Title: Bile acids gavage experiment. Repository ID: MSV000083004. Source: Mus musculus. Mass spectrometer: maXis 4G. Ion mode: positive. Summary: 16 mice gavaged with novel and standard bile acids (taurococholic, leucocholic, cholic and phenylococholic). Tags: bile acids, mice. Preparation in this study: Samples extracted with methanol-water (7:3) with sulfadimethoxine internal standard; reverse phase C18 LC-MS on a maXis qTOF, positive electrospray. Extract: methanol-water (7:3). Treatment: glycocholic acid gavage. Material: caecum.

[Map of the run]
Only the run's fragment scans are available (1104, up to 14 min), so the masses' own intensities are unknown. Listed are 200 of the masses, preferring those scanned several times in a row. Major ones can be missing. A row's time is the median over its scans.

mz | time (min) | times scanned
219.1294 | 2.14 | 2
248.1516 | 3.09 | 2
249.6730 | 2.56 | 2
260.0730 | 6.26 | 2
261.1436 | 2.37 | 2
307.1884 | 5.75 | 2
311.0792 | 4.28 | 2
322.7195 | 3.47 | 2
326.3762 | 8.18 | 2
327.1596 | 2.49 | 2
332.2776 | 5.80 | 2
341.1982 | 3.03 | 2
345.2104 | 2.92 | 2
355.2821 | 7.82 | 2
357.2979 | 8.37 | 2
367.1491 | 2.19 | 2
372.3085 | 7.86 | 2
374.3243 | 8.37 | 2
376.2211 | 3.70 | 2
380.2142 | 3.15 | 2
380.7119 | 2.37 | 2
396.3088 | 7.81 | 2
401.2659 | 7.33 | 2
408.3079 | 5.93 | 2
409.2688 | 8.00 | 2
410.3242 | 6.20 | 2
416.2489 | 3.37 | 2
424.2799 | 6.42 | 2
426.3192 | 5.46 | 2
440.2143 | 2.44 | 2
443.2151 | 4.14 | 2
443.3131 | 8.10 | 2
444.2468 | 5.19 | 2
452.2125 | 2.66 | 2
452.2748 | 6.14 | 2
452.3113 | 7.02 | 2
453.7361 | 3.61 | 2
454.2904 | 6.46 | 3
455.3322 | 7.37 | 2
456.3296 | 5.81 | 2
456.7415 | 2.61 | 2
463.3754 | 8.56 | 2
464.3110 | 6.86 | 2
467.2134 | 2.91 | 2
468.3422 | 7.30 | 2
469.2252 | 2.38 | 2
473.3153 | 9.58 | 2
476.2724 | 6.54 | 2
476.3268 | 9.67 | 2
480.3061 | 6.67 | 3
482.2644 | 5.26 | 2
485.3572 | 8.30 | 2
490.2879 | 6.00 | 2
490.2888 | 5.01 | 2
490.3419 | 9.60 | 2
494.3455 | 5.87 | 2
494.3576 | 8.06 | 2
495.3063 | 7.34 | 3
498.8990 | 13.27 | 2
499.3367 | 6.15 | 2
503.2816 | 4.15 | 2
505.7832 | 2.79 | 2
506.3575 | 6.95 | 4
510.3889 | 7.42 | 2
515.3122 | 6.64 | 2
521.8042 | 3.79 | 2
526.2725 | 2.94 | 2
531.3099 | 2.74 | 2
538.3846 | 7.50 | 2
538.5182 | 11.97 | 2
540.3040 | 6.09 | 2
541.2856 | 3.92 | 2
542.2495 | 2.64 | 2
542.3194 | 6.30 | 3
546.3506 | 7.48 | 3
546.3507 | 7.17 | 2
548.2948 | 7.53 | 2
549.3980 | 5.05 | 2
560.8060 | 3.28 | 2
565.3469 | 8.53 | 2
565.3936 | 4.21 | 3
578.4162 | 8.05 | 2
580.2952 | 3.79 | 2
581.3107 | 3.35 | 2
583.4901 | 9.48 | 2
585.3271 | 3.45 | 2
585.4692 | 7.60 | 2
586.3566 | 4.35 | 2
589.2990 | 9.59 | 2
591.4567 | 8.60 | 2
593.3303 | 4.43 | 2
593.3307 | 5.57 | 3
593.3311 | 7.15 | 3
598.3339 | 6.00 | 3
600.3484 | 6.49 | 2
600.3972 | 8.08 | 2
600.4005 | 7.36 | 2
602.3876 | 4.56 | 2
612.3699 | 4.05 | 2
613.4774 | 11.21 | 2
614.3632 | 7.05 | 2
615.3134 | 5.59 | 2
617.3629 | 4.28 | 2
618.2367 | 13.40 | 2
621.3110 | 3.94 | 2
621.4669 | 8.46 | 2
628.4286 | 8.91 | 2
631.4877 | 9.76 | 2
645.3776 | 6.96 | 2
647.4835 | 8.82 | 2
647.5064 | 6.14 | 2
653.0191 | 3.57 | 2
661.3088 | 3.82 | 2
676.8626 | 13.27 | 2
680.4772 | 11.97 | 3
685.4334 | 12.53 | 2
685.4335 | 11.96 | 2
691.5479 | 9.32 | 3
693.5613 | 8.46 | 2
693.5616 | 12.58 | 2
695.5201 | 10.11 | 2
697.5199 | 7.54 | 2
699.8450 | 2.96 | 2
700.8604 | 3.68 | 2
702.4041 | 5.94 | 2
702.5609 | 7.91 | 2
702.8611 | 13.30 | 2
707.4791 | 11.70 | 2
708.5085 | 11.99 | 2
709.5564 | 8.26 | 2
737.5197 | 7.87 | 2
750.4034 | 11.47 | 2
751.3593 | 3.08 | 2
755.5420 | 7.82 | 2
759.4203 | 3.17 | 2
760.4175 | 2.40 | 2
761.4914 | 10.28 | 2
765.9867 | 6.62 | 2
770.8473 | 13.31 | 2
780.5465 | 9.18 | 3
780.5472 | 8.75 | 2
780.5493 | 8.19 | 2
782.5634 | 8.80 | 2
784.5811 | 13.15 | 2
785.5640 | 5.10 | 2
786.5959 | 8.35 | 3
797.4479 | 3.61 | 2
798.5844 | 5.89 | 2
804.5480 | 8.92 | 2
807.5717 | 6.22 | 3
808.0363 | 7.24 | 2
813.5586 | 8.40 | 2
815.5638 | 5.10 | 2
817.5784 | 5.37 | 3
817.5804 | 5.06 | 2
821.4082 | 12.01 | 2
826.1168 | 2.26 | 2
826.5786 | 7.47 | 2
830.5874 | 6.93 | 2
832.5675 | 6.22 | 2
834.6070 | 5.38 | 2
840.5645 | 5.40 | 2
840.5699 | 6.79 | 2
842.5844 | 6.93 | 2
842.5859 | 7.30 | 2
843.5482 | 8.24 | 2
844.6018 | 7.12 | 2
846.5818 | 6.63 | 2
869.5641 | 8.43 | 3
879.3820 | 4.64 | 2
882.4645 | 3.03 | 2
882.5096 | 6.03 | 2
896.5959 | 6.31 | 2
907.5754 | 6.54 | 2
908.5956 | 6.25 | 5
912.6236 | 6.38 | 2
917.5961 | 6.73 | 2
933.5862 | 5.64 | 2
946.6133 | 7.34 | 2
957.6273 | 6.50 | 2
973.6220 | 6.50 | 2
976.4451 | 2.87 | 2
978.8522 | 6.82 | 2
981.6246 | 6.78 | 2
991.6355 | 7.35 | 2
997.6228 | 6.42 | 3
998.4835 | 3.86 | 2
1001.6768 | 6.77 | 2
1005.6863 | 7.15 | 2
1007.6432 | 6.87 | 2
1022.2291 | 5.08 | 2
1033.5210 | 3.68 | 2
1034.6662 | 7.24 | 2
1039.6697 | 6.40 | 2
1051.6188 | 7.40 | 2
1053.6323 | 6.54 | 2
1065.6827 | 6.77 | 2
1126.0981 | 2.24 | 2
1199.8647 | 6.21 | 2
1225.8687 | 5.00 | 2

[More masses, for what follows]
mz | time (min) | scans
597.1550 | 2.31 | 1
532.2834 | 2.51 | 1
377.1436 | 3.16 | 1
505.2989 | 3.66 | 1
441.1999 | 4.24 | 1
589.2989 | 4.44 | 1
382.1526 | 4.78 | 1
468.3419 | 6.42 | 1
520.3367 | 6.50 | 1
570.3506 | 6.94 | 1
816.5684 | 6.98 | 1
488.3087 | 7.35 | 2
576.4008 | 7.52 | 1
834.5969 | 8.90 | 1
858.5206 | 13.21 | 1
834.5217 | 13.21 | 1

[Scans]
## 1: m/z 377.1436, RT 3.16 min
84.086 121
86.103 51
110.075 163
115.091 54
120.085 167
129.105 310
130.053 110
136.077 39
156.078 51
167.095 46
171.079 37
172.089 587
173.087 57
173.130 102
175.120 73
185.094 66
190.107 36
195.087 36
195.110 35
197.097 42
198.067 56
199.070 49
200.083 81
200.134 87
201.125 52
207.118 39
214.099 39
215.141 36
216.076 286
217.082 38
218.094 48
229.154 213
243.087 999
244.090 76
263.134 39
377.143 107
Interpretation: [M+H]+ of C17H20N4O6; best candidate, uncertain: Riboflavin, Cc1cc2nc3c(=O)[nH]c(=O)nc-3n(CC(O)C(O)C(O)CO)c2cc1C. (p = 0.58). Likely class: Pteridines and derivatives.
Peak formulas, by exact mass: m/z 130.053 C8H6N2+•; m/z 156.078 C6H10N3O2+; m/z 172.089 C12H12O+•; m/z 175.120 C6H15N4O2+; m/z 197.097 C14H13O+; m/z 198.067 C11H8N3O+; m/z 200.083 C11H10N3O+; m/z 216.076 C11H10N3O2+; m/z 377.143 precursor
Ranked candidates for C17H20N4O6 [M+H]+: Riboflavin, Cc1cc2nc3c(=O)[nH]c(=O)nc-3n(CC(O)C(O)C(O)CO)c2cc1C 0.58; Cc1ccc2c(nc3c(=O)[nH]c(=O)nc-3n2CC(O)C(O)C(O)CO)c1C 0.08; not listed 0.34

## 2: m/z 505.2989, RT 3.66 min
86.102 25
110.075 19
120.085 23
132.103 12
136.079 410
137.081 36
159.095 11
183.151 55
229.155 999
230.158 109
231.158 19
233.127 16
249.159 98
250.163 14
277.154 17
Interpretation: [M+H]+ of C26H40N4O6; a weak lead is CCC(C)C(NC(=O)C1CCCN1C(=O)C(NC(=O)C(N)Cc1ccc(O)cc1)C(C)CC)C(=O)O or something close to it. (p = 0.53). Likely class: Polypeptides.
Peak formulas, by exact mass: m/z 229.155 C11H21N2O3+; m/z 249.159 C14H21N2O2+
Ranked candidates for C26H40N4O6 [M+H]+: CCC(C)C(NC(=O)C1CCCN1C(=O)C(NC(=O)C(N)Cc1ccc(O)cc1)C(C)CC)C(=O)O 0.38; CCC(C)C(NC(=O)C1CCCN1C(=O)C(CC(C)C)NC(=O)C(N)Cc1ccc(O)cc1)C(=O)O (in silico) 0.03; CCC(C)C(NC(=O)C(N)Cc1ccc(O)cc1)C(=O)N1CCCC1C(=O)NC(CC(C)C)C(=O)O (in silico) 0.03; not listed 0.56

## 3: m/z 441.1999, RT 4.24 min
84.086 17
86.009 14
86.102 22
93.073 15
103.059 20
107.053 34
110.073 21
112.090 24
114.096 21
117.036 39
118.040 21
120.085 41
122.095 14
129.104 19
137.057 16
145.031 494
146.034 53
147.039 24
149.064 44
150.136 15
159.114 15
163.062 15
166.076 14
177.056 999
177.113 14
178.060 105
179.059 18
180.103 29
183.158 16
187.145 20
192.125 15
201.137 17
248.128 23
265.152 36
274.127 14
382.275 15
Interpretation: [M+H]+ of C24H28N2O6; a weak lead is Diferuloyl putrescine, COc1cc(C=CC(=O)NCCCCNC(=O)C=Cc2ccc(O)c(OC)c2)ccc1O or something close to it. A better scan would help confirm this. (p = 0.59).
Peak formulas, by exact mass: m/z 177.056 C10H9O3+
Ranked candidates for C24H28N2O6 [M+H]+: Diferuloyl putrescine, COc1cc(C=CC(=O)NCCCCNC(=O)C=Cc2ccc(O)c(OC)c2)ccc1O 0.32; COc1cc(C=CC(=O)N(CCCCN)C(=O)C=Cc2ccc(O)c(OC)c2)ccc1O 0.03; not listed 0.65

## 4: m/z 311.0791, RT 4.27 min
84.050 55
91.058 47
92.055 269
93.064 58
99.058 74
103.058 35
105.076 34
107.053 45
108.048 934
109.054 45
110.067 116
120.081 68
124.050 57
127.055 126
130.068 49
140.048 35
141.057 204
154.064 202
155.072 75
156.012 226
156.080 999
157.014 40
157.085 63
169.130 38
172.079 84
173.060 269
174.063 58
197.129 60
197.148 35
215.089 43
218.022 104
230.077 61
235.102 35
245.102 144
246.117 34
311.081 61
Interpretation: Likely Sulfadimethoxine, COc1cc(NS(=O)(=O)c2ccc(N)cc2)nc(OC)n1 (C12H14N4O4S, [M+H]+).

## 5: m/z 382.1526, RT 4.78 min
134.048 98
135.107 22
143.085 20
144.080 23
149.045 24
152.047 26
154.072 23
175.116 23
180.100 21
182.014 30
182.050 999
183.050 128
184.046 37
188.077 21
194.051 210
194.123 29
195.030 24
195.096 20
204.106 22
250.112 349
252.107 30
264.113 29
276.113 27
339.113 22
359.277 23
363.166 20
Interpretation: Likely CSc1nc(NCC=C(C)C)c2ncn(C3OC(CO)C(O)C3O)c2n1 (C16H23N5O4S, [M+H]+). (p = 0.75). Likely class: Purine nucleosides.
Peak formulas, by exact mass: m/z 182.050 C6H8N5S+; m/z 194.051 C9H10N2OS+•; m/z 250.112 C11H16N5S+
Ranked candidates for C16H23N5O4S [M+H]+: CSc1nc(NCC=C(C)C)c2ncn(C3OC(CO)C(O)C3O)c2n1 0.75; not listed 0.25

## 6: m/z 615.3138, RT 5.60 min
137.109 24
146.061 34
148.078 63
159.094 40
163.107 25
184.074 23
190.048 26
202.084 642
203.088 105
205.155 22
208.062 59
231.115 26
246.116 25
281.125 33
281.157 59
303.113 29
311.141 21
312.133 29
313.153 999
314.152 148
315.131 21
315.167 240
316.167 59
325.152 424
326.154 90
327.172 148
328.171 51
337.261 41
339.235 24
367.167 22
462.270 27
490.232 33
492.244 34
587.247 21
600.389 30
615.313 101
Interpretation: [M+Na]+ of C33H44N4O6; best candidate, uncertain: Urobilinogen, CCC1=C(C)C(Cc2[nH]c(Cc3[nH]c(CC4NC(=O)C(C)=C4CC)c(C)c3CCC(=O)O)c(CCC(=O)O)c2C)NC1=O. (p = 0.55). Likely class: Tetrapyrroles and derivatives.
Peak formulas, by exact mass: m/z 202.084 C10H13NNaO2+; m/z 313.153 C16H22N2NaO3+; m/z 314.152 C20H21NNaO+; m/z 328.171 C23H22NO+; m/z 615.313 precursor
Ranked candidates for C33H44N4O6 [M+Na]+: Urobilinogen, CCC1=C(C)C(Cc2[nH]c(Cc3[nH]c(CC4NC(=O)C(C)=C4CC)c(C)c3CCC(=O)O)c(CCC(=O)O)c2C)NC1=O 0.55; CCC1=C(C)C(Cc2[nH]c(Cc3[nH]c(CC4NC(=O)C(CC)=C4C)c(C)c3CCC(=O)O)c(CCC(=O)O)c2C)NC1=O 0.16; not listed 0.29

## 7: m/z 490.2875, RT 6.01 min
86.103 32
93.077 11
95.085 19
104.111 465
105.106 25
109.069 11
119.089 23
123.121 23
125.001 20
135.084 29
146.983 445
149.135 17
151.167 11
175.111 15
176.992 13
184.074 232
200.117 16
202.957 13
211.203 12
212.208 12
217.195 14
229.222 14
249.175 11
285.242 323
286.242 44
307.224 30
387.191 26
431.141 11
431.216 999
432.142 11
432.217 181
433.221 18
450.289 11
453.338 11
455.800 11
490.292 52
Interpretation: Tentatively the lipid LPC 14:0 (C22H46NO7P, [M+Na]+). (p = 0.69).
Peak formulas, by exact mass: m/z 285.242 C17H33O3+; m/z 431.216 C19H37NaO7P+ (loss of C3H9N); m/z 490.292 precursor

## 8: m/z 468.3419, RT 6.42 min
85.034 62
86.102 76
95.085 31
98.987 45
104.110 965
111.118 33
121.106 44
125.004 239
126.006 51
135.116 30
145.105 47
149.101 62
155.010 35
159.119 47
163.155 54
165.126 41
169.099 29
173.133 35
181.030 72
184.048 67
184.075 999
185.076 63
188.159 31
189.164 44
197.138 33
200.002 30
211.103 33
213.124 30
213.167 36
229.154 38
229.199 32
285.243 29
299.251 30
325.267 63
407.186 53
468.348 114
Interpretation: Tentatively the lipid LPC O-15:0 (C23H50NO6P, [M+H]+).

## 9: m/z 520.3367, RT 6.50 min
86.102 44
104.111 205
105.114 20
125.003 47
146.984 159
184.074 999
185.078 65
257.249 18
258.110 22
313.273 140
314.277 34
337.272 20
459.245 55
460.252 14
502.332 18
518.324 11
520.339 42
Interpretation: Tentatively the lipid LPC 18:2 (C26H50NO7P, [M+H]+). (p = 0.54).
Peak formulas, by exact mass: m/z 146.984 C4H4O4P+; m/z 184.074 C5H15NO4P+; m/z 313.273 C19H37O3+; m/z 520.339 precursor

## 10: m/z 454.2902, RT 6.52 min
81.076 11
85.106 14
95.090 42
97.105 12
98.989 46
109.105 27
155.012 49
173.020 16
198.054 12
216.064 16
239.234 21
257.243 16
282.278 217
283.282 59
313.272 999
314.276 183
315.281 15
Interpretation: Lipid: LPE 16:0 (C21H44NO7P, [M+H]+).

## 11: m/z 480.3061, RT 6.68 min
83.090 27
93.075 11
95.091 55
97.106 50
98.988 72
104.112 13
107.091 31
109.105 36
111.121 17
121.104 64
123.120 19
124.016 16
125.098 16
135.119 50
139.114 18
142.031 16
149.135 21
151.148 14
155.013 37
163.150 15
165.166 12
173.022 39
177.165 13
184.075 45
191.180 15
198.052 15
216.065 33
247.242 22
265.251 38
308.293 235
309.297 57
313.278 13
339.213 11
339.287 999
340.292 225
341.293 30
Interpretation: Fragments are those of a lysophosphatidylethanolamine. Mass fits LPE 18:1, C23H46NO7P, as [M+H]+.

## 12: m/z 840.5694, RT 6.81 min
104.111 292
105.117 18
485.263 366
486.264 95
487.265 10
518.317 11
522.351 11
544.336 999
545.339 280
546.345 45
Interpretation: Tentatively the lipid PC 36:2;O2 (C44H84NO10P, [M+Na]+). Another ion of the same compound would help confirm this. (p = 0.65).
Peak formulas, by exact mass: m/z 544.336 C26H52NNaO7P+

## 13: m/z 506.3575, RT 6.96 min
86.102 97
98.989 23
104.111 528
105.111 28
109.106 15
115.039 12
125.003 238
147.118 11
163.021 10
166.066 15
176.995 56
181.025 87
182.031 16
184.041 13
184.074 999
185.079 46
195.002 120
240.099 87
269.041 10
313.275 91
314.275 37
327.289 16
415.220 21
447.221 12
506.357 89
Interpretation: Lipid LPC O-18:2 (C26H52NO6P, [M+H]+); chains and positions are not fixed. (p = 0.93).
Peak formulas, by exact mass: m/z 176.995 C5H6O5P+; m/z 184.074 C5H15NO4P+; m/z 313.275 C19H37O3+; m/z 506.357 precursor

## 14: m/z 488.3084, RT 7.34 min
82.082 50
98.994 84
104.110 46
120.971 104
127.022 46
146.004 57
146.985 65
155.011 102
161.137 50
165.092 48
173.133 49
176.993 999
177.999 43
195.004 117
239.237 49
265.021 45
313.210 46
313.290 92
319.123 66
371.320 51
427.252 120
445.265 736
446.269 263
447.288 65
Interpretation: Tentatively the lipid LPE O-18:1 (C23H48NO6P, [M+Na]+).

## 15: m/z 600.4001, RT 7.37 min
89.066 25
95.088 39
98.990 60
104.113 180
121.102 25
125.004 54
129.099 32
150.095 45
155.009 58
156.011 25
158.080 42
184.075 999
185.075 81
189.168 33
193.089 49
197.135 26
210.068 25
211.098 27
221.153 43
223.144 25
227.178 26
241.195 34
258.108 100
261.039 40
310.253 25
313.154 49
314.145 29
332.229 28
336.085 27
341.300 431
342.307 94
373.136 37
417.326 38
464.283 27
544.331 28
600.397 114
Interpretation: Likely the lipid LPC 24:4 (C32H58NO7P, [M+H]+). A better scan would help confirm this. (p = 0.78).
Peak formulas, by exact mass: m/z 184.075 C12H10NO+; m/z 221.153 C14H21O2+; m/z 600.397 precursor

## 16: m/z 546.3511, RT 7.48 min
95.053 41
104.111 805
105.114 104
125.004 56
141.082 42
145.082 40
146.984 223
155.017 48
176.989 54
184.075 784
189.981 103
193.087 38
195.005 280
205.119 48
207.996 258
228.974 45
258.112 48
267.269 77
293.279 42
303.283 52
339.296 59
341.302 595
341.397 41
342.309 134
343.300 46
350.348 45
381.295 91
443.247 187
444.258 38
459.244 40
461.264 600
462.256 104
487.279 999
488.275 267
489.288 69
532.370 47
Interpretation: Likely the lipid LPC 18:0 (C26H54NO7P, [M+Na]+).

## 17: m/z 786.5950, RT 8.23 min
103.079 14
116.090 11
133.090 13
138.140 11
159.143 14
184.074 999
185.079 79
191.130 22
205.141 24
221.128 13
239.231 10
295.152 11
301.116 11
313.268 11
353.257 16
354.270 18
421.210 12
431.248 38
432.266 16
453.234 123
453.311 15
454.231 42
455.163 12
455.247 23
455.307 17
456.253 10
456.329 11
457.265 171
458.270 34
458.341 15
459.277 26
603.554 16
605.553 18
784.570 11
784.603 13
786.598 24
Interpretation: Lipid: PC 36:2 (C44H84NO8P, [M+H]+).
Peak formulas, by exact mass: m/z 184.074 C5H15NO4P+; m/z 786.598 precursor

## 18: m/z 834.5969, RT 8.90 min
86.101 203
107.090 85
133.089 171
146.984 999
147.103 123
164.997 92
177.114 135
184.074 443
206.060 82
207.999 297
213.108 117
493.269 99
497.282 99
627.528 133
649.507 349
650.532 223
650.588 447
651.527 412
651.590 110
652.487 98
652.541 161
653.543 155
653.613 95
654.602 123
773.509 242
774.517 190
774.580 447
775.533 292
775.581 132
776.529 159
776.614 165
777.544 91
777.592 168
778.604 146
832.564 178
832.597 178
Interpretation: Lipid PC 40:6 (C48H84NO8P, [M+H]+); chains and positions are not fixed. A better scan would help confirm this. (p = 0.93).
Peak formulas, by exact mass: m/z 133.089 C9H11N+•; m/z 146.984 C4H4O4P+; m/z 184.074 C5H15NO4P+; m/z 206.060 C14H8NO+; m/z 650.532 C46H68NO+; m/z 654.602 C40H80NO5+; m/z 774.517 C45H75O8P+•; m/z 774.580 C46H81NO6P+ (loss of C2H4O2); m/z 777.544 C45H78O8P+ (loss of C3H7N)

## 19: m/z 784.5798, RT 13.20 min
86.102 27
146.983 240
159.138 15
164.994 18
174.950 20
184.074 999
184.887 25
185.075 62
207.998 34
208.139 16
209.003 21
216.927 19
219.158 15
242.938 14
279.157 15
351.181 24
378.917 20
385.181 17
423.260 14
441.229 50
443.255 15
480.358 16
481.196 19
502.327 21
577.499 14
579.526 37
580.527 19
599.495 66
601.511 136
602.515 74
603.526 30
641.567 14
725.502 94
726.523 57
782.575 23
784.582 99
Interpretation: Lipid PC 36:3 (C44H82NO8P, [M+H]+); chains and positions are not fixed. (p = 0.93).
Peak formulas, by exact mass: m/z 146.983 C4H4O4P+; m/z 184.074 C5H15NO4P+; m/z 602.515 C38H68NO4+

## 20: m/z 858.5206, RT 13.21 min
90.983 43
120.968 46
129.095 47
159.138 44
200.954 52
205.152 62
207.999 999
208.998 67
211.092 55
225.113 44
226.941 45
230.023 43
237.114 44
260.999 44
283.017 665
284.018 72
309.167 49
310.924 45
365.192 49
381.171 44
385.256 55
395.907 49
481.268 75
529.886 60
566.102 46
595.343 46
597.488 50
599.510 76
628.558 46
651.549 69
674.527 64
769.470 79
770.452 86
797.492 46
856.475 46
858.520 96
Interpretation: Likely the lipid PS 40:6 (C46H78NO10P, [M+Na]+). (p = 0.76).
Peak formulas, by exact mass: m/z 120.968 C2H2O4P+; m/z 159.138 C9H19O2+; m/z 207.999 C3H8NNaO6P+; m/z 208.998 C7H7NaO4P+; m/z 225.113 C12H17O4+; m/z 260.999 C3H11NaO10P+; m/z 283.017 C15H8O4P+; m/z 309.167 C15H26NaO5+; m/z 365.192 C27H25O+; m/z 381.171 C23H25O5+; m/z 385.256 C19H38NaO6+; m/z 595.343 C32H52O8P+; m/z 858.520 precursor

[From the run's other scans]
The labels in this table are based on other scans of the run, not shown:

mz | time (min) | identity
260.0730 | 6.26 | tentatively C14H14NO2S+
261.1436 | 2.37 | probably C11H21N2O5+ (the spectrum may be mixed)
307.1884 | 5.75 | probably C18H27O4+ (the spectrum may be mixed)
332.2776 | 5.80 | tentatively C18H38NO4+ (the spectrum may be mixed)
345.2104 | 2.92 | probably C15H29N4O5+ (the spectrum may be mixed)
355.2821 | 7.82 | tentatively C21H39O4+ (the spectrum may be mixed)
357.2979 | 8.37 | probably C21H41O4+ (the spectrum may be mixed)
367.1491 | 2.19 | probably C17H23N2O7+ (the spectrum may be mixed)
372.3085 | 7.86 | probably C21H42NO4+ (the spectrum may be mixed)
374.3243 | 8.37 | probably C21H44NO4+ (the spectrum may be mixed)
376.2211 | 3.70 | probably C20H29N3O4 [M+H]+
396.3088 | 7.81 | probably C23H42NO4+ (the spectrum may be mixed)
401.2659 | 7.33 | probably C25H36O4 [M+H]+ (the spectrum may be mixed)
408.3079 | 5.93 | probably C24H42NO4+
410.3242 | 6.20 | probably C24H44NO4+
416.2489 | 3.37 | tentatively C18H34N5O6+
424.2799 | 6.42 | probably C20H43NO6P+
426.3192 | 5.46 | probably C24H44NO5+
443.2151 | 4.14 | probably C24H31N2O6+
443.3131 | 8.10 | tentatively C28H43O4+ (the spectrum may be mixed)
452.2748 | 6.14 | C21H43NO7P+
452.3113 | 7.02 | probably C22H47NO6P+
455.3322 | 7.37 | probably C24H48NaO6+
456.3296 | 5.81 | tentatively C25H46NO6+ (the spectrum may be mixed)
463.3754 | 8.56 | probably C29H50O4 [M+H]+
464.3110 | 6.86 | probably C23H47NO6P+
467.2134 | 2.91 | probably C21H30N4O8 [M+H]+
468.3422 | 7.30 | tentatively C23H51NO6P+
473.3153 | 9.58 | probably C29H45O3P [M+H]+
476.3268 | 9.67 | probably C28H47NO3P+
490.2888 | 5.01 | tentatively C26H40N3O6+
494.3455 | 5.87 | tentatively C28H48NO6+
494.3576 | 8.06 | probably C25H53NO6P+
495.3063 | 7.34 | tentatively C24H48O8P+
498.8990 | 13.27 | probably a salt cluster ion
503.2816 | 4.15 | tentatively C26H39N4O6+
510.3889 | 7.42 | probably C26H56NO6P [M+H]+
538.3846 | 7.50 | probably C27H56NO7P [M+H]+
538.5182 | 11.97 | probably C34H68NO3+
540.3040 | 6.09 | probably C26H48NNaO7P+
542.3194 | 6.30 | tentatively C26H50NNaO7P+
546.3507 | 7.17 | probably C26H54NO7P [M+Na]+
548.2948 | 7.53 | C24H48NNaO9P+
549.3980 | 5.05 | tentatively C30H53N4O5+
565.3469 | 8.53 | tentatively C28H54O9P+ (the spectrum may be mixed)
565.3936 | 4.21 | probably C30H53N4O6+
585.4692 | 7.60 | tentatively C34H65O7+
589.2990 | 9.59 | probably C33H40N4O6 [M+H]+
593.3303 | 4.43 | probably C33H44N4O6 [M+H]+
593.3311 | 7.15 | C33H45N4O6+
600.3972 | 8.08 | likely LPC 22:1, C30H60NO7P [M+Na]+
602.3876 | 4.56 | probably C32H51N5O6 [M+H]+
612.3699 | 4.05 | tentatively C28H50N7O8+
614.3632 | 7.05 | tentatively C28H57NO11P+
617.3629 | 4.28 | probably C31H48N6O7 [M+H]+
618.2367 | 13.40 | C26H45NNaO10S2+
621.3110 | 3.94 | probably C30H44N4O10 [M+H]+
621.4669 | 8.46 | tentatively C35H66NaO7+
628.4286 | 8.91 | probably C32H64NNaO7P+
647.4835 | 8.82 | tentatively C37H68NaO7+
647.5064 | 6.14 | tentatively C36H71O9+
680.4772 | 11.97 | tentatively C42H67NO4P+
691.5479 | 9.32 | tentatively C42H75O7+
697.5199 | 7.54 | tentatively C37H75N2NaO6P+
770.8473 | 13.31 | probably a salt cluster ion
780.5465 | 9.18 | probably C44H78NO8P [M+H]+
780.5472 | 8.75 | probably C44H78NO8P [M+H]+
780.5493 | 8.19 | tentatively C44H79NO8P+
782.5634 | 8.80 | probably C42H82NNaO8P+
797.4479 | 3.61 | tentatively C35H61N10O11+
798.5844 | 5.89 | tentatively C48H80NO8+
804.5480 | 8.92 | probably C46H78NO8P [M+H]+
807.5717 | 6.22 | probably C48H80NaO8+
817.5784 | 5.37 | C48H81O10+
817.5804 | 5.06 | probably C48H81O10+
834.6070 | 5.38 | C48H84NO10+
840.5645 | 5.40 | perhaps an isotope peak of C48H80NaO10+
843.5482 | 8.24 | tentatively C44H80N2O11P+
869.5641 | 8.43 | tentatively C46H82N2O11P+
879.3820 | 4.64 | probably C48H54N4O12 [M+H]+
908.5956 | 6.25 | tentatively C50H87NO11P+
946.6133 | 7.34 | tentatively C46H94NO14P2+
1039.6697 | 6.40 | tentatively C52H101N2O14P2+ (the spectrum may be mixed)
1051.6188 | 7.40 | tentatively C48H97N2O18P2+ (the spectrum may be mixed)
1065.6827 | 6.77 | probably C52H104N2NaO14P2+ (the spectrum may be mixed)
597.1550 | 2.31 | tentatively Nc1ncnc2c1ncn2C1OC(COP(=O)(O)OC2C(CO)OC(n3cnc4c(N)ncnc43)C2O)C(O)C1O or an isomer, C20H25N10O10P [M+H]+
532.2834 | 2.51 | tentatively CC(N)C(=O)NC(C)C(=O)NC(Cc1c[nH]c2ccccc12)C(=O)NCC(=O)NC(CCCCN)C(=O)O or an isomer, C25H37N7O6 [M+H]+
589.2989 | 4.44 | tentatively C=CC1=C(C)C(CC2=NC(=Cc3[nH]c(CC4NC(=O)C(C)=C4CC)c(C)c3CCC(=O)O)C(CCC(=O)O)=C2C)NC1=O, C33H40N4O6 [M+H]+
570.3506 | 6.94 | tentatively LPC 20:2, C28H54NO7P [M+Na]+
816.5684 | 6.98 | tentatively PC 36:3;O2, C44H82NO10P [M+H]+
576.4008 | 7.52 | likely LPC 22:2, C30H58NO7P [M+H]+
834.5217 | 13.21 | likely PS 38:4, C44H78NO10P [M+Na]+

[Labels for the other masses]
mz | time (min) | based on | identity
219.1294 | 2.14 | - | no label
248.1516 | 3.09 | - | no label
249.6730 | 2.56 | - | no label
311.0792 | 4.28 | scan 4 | likely Sulfadimethoxine, C12H14N4O4S [M+H]+, often an added standard
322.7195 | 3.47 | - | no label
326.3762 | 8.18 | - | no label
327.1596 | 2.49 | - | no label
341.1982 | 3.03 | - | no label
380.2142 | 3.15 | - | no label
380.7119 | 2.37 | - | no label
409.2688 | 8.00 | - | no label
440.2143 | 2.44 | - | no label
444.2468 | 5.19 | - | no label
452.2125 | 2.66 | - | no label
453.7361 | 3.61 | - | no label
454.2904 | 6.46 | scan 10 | LPE 16:0, C21H44NO7P [M+H]+
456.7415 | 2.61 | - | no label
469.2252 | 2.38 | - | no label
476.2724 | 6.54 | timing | probably [M+Na]+ of the molecule that gives 454.2904 (LPE 16:0)
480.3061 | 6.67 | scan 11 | LPE 18:1, C23H46NO7P [M+H]+
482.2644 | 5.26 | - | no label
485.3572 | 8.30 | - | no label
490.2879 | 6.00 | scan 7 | tentatively LPC 14:0, C22H46NO7P [M+Na]+
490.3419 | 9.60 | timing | probably [M+NH4]+ of the molecule that gives 473.3153 (C29H45O3P)
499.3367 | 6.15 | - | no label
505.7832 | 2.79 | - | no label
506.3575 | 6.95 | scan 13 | LPC O-18:2, C26H52NO6P [M+H]+
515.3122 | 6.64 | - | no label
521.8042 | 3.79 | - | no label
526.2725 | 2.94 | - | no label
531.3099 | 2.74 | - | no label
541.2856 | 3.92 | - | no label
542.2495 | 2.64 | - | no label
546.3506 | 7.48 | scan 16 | likely LPC 18:0, C26H54NO7P [M+Na]+
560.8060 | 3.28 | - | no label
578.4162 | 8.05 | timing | probably [M+H]+ of the molecule that gives 600.3972 (likely LPC 22:1)
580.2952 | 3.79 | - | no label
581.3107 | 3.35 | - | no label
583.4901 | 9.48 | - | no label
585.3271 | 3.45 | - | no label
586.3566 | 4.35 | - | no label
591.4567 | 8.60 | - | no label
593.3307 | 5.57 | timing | probably [M+H]+ of the molecule that gives 615.3134 (tentatively Urobilinogen)
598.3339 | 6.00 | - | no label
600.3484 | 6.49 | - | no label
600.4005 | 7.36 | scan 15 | likely LPC 24:4, C32H58NO7P [M+H]+
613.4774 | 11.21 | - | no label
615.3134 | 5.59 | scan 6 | tentatively Urobilinogen, C33H44N4O6 [M+Na]+
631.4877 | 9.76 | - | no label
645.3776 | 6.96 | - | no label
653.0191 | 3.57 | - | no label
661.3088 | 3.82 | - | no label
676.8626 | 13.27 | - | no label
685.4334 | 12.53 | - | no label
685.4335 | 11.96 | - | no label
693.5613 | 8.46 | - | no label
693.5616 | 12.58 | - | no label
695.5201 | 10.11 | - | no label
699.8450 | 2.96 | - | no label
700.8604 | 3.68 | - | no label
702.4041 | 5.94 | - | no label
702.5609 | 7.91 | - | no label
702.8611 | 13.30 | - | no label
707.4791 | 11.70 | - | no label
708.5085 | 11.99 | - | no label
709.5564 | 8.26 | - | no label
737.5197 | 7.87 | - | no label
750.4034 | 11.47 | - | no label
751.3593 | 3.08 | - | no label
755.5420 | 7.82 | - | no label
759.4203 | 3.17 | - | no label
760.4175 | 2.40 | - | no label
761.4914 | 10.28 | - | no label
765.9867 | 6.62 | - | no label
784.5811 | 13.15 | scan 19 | PC 36:3, C44H82NO8P [M+H]+
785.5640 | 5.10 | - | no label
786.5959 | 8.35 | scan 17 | PC 36:2, C44H84NO8P [M+H]+
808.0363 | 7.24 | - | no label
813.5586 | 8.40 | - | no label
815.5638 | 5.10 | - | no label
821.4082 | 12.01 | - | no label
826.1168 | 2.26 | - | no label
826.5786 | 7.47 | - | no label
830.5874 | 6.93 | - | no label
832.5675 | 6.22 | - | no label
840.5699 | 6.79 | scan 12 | tentatively PC 36:2;O2, C44H84NO10P [M+Na]+
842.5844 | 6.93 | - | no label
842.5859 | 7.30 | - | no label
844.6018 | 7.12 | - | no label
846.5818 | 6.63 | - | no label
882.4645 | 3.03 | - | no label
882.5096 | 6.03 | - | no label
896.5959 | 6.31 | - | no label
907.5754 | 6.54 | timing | probably [2M+H]+ of the molecule that gives 454.2904 (LPE 16:0)
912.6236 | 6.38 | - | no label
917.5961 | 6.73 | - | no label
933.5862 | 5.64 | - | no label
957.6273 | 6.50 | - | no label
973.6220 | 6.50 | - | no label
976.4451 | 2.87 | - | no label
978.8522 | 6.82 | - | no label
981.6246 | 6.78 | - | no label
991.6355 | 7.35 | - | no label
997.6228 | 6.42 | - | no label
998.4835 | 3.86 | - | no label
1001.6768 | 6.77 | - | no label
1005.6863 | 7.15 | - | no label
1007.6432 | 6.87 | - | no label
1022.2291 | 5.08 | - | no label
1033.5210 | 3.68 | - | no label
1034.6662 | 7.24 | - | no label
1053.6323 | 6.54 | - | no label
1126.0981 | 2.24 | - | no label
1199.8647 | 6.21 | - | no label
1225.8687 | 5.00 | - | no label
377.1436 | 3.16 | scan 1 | tentatively Riboflavin, C17H20N4O6 [M+H]+
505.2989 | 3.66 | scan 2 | tentatively CCC(C)C(NC(=O)C1CCCN1C(=O)C(NC(=O)C(N)Cc1ccc(O)cc1)C(C)CC)C(=O)O or an isomer, C26H40N4O6 [M+H]+
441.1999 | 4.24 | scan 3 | tentatively Diferuloyl putrescine or an isomer, C24H28N2O6 [M+H]+
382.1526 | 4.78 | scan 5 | likely CSc1nc(NCC=C(C)C)c2ncn(C3OC(CO)C(O)C3O)c2n1, C16H23N5O4S [M+H]+
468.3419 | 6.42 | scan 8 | tentatively LPC O-15:0, C23H50NO6P [M+H]+
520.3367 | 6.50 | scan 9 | tentatively LPC 18:2, C26H50NO7P [M+H]+
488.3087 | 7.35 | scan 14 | tentatively LPE O-18:1, C23H48NO6P [M+Na]+
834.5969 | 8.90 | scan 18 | likely PC 40:6, C48H84NO8P [M+H]+
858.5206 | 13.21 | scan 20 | likely PS 40:6, C46H78NO10P [M+Na]+

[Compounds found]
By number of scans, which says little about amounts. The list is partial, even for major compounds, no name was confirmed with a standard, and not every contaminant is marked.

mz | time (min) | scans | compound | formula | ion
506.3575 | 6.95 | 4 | LPC O-18:2 | C26H52NO6P | [M+H]+
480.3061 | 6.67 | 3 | LPE 18:1 | C23H46NO7P | [M+H]+
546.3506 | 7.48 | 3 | likely LPC 18:0 | C26H54NO7P | [M+Na]+
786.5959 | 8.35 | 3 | PC 36:2 | C44H84NO8P | [M+H]+
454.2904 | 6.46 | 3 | LPE 16:0 | C21H44NO7P | [M+H]+
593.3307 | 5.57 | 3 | tentatively Urobilinogen | C33H44N4O6 | probably [M+H]+
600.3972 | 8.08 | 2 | likely LPC 22:1 | C30H60NO7P | [M+Na]+
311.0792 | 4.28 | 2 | likely Sulfadimethoxine, often an added standard | C12H14N4O4S | [M+H]+
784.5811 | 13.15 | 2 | PC 36:3 | C44H82NO8P | [M+H]+
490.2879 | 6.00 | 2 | tentatively LPC 14:0 | C22H46NO7P | [M+Na]+
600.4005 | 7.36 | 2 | likely LPC 24:4 | C32H58NO7P | [M+H]+
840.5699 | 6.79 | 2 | tentatively PC 36:2;O2 | C44H84NO10P | [M+Na]+
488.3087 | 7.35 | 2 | tentatively LPE O-18:1 | C23H48NO6P | [M+Na]+
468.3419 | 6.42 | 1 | tentatively LPC O-15:0 | C23H50NO6P | [M+H]+
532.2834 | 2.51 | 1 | tentatively CC(N)C(=O)NC(C)C(=O)NC(Cc1c[nH]c2ccccc12)C(=O)NCC(=O)NC(CCCCN)C(=O)O or an isomer | C25H37N7O6 | [M+H]+
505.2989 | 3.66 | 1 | tentatively CCC(C)C(NC(=O)C1CCCN1C(=O)C(NC(=O)C(N)Cc1ccc(O)cc1)C(C)CC)C(=O)O or an isomer | C26H40N4O6 | [M+H]+
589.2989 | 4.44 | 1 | tentatively C=CC1=C(C)C(CC2=NC(=Cc3[nH]c(CC4NC(=O)C(C)=C4CC)c(C)c3CCC(=O)O)C(CCC(=O)O)=C2C)NC1=O | C33H40N4O6 | [M+H]+
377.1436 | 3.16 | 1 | tentatively Riboflavin | C17H20N4O6 | [M+H]+
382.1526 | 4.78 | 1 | likely CSc1nc(NCC=C(C)C)c2ncn(C3OC(CO)C(O)C3O)c2n1 | C16H23N5O4S | [M+H]+
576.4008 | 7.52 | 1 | likely LPC 22:2 | C30H58NO7P | [M+H]+
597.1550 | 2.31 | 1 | tentatively Nc1ncnc2c1ncn2C1OC(COP(=O)(O)OC2C(CO)OC(n3cnc4c(N)ncnc43)C2O)C(O)C1O or an isomer | C20H25N10O10P | [M+H]+
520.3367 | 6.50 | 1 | tentatively LPC 18:2 | C26H50NO7P | [M+H]+
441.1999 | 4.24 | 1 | tentatively Diferuloyl putrescine or an isomer | C24H28N2O6 | [M+H]+
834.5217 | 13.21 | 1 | likely PS 38:4 | C44H78NO10P | [M+Na]+
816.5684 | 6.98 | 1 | tentatively PC 36:3;O2 | C44H82NO10P | [M+H]+
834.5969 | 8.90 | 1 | likely PC 40:6 | C48H84NO8P | [M+H]+
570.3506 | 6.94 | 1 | tentatively LPC 20:2 | C28H54NO7P | [M+Na]+
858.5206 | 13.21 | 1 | likely PS 40:6 | C46H78NO10P | [M+Na]+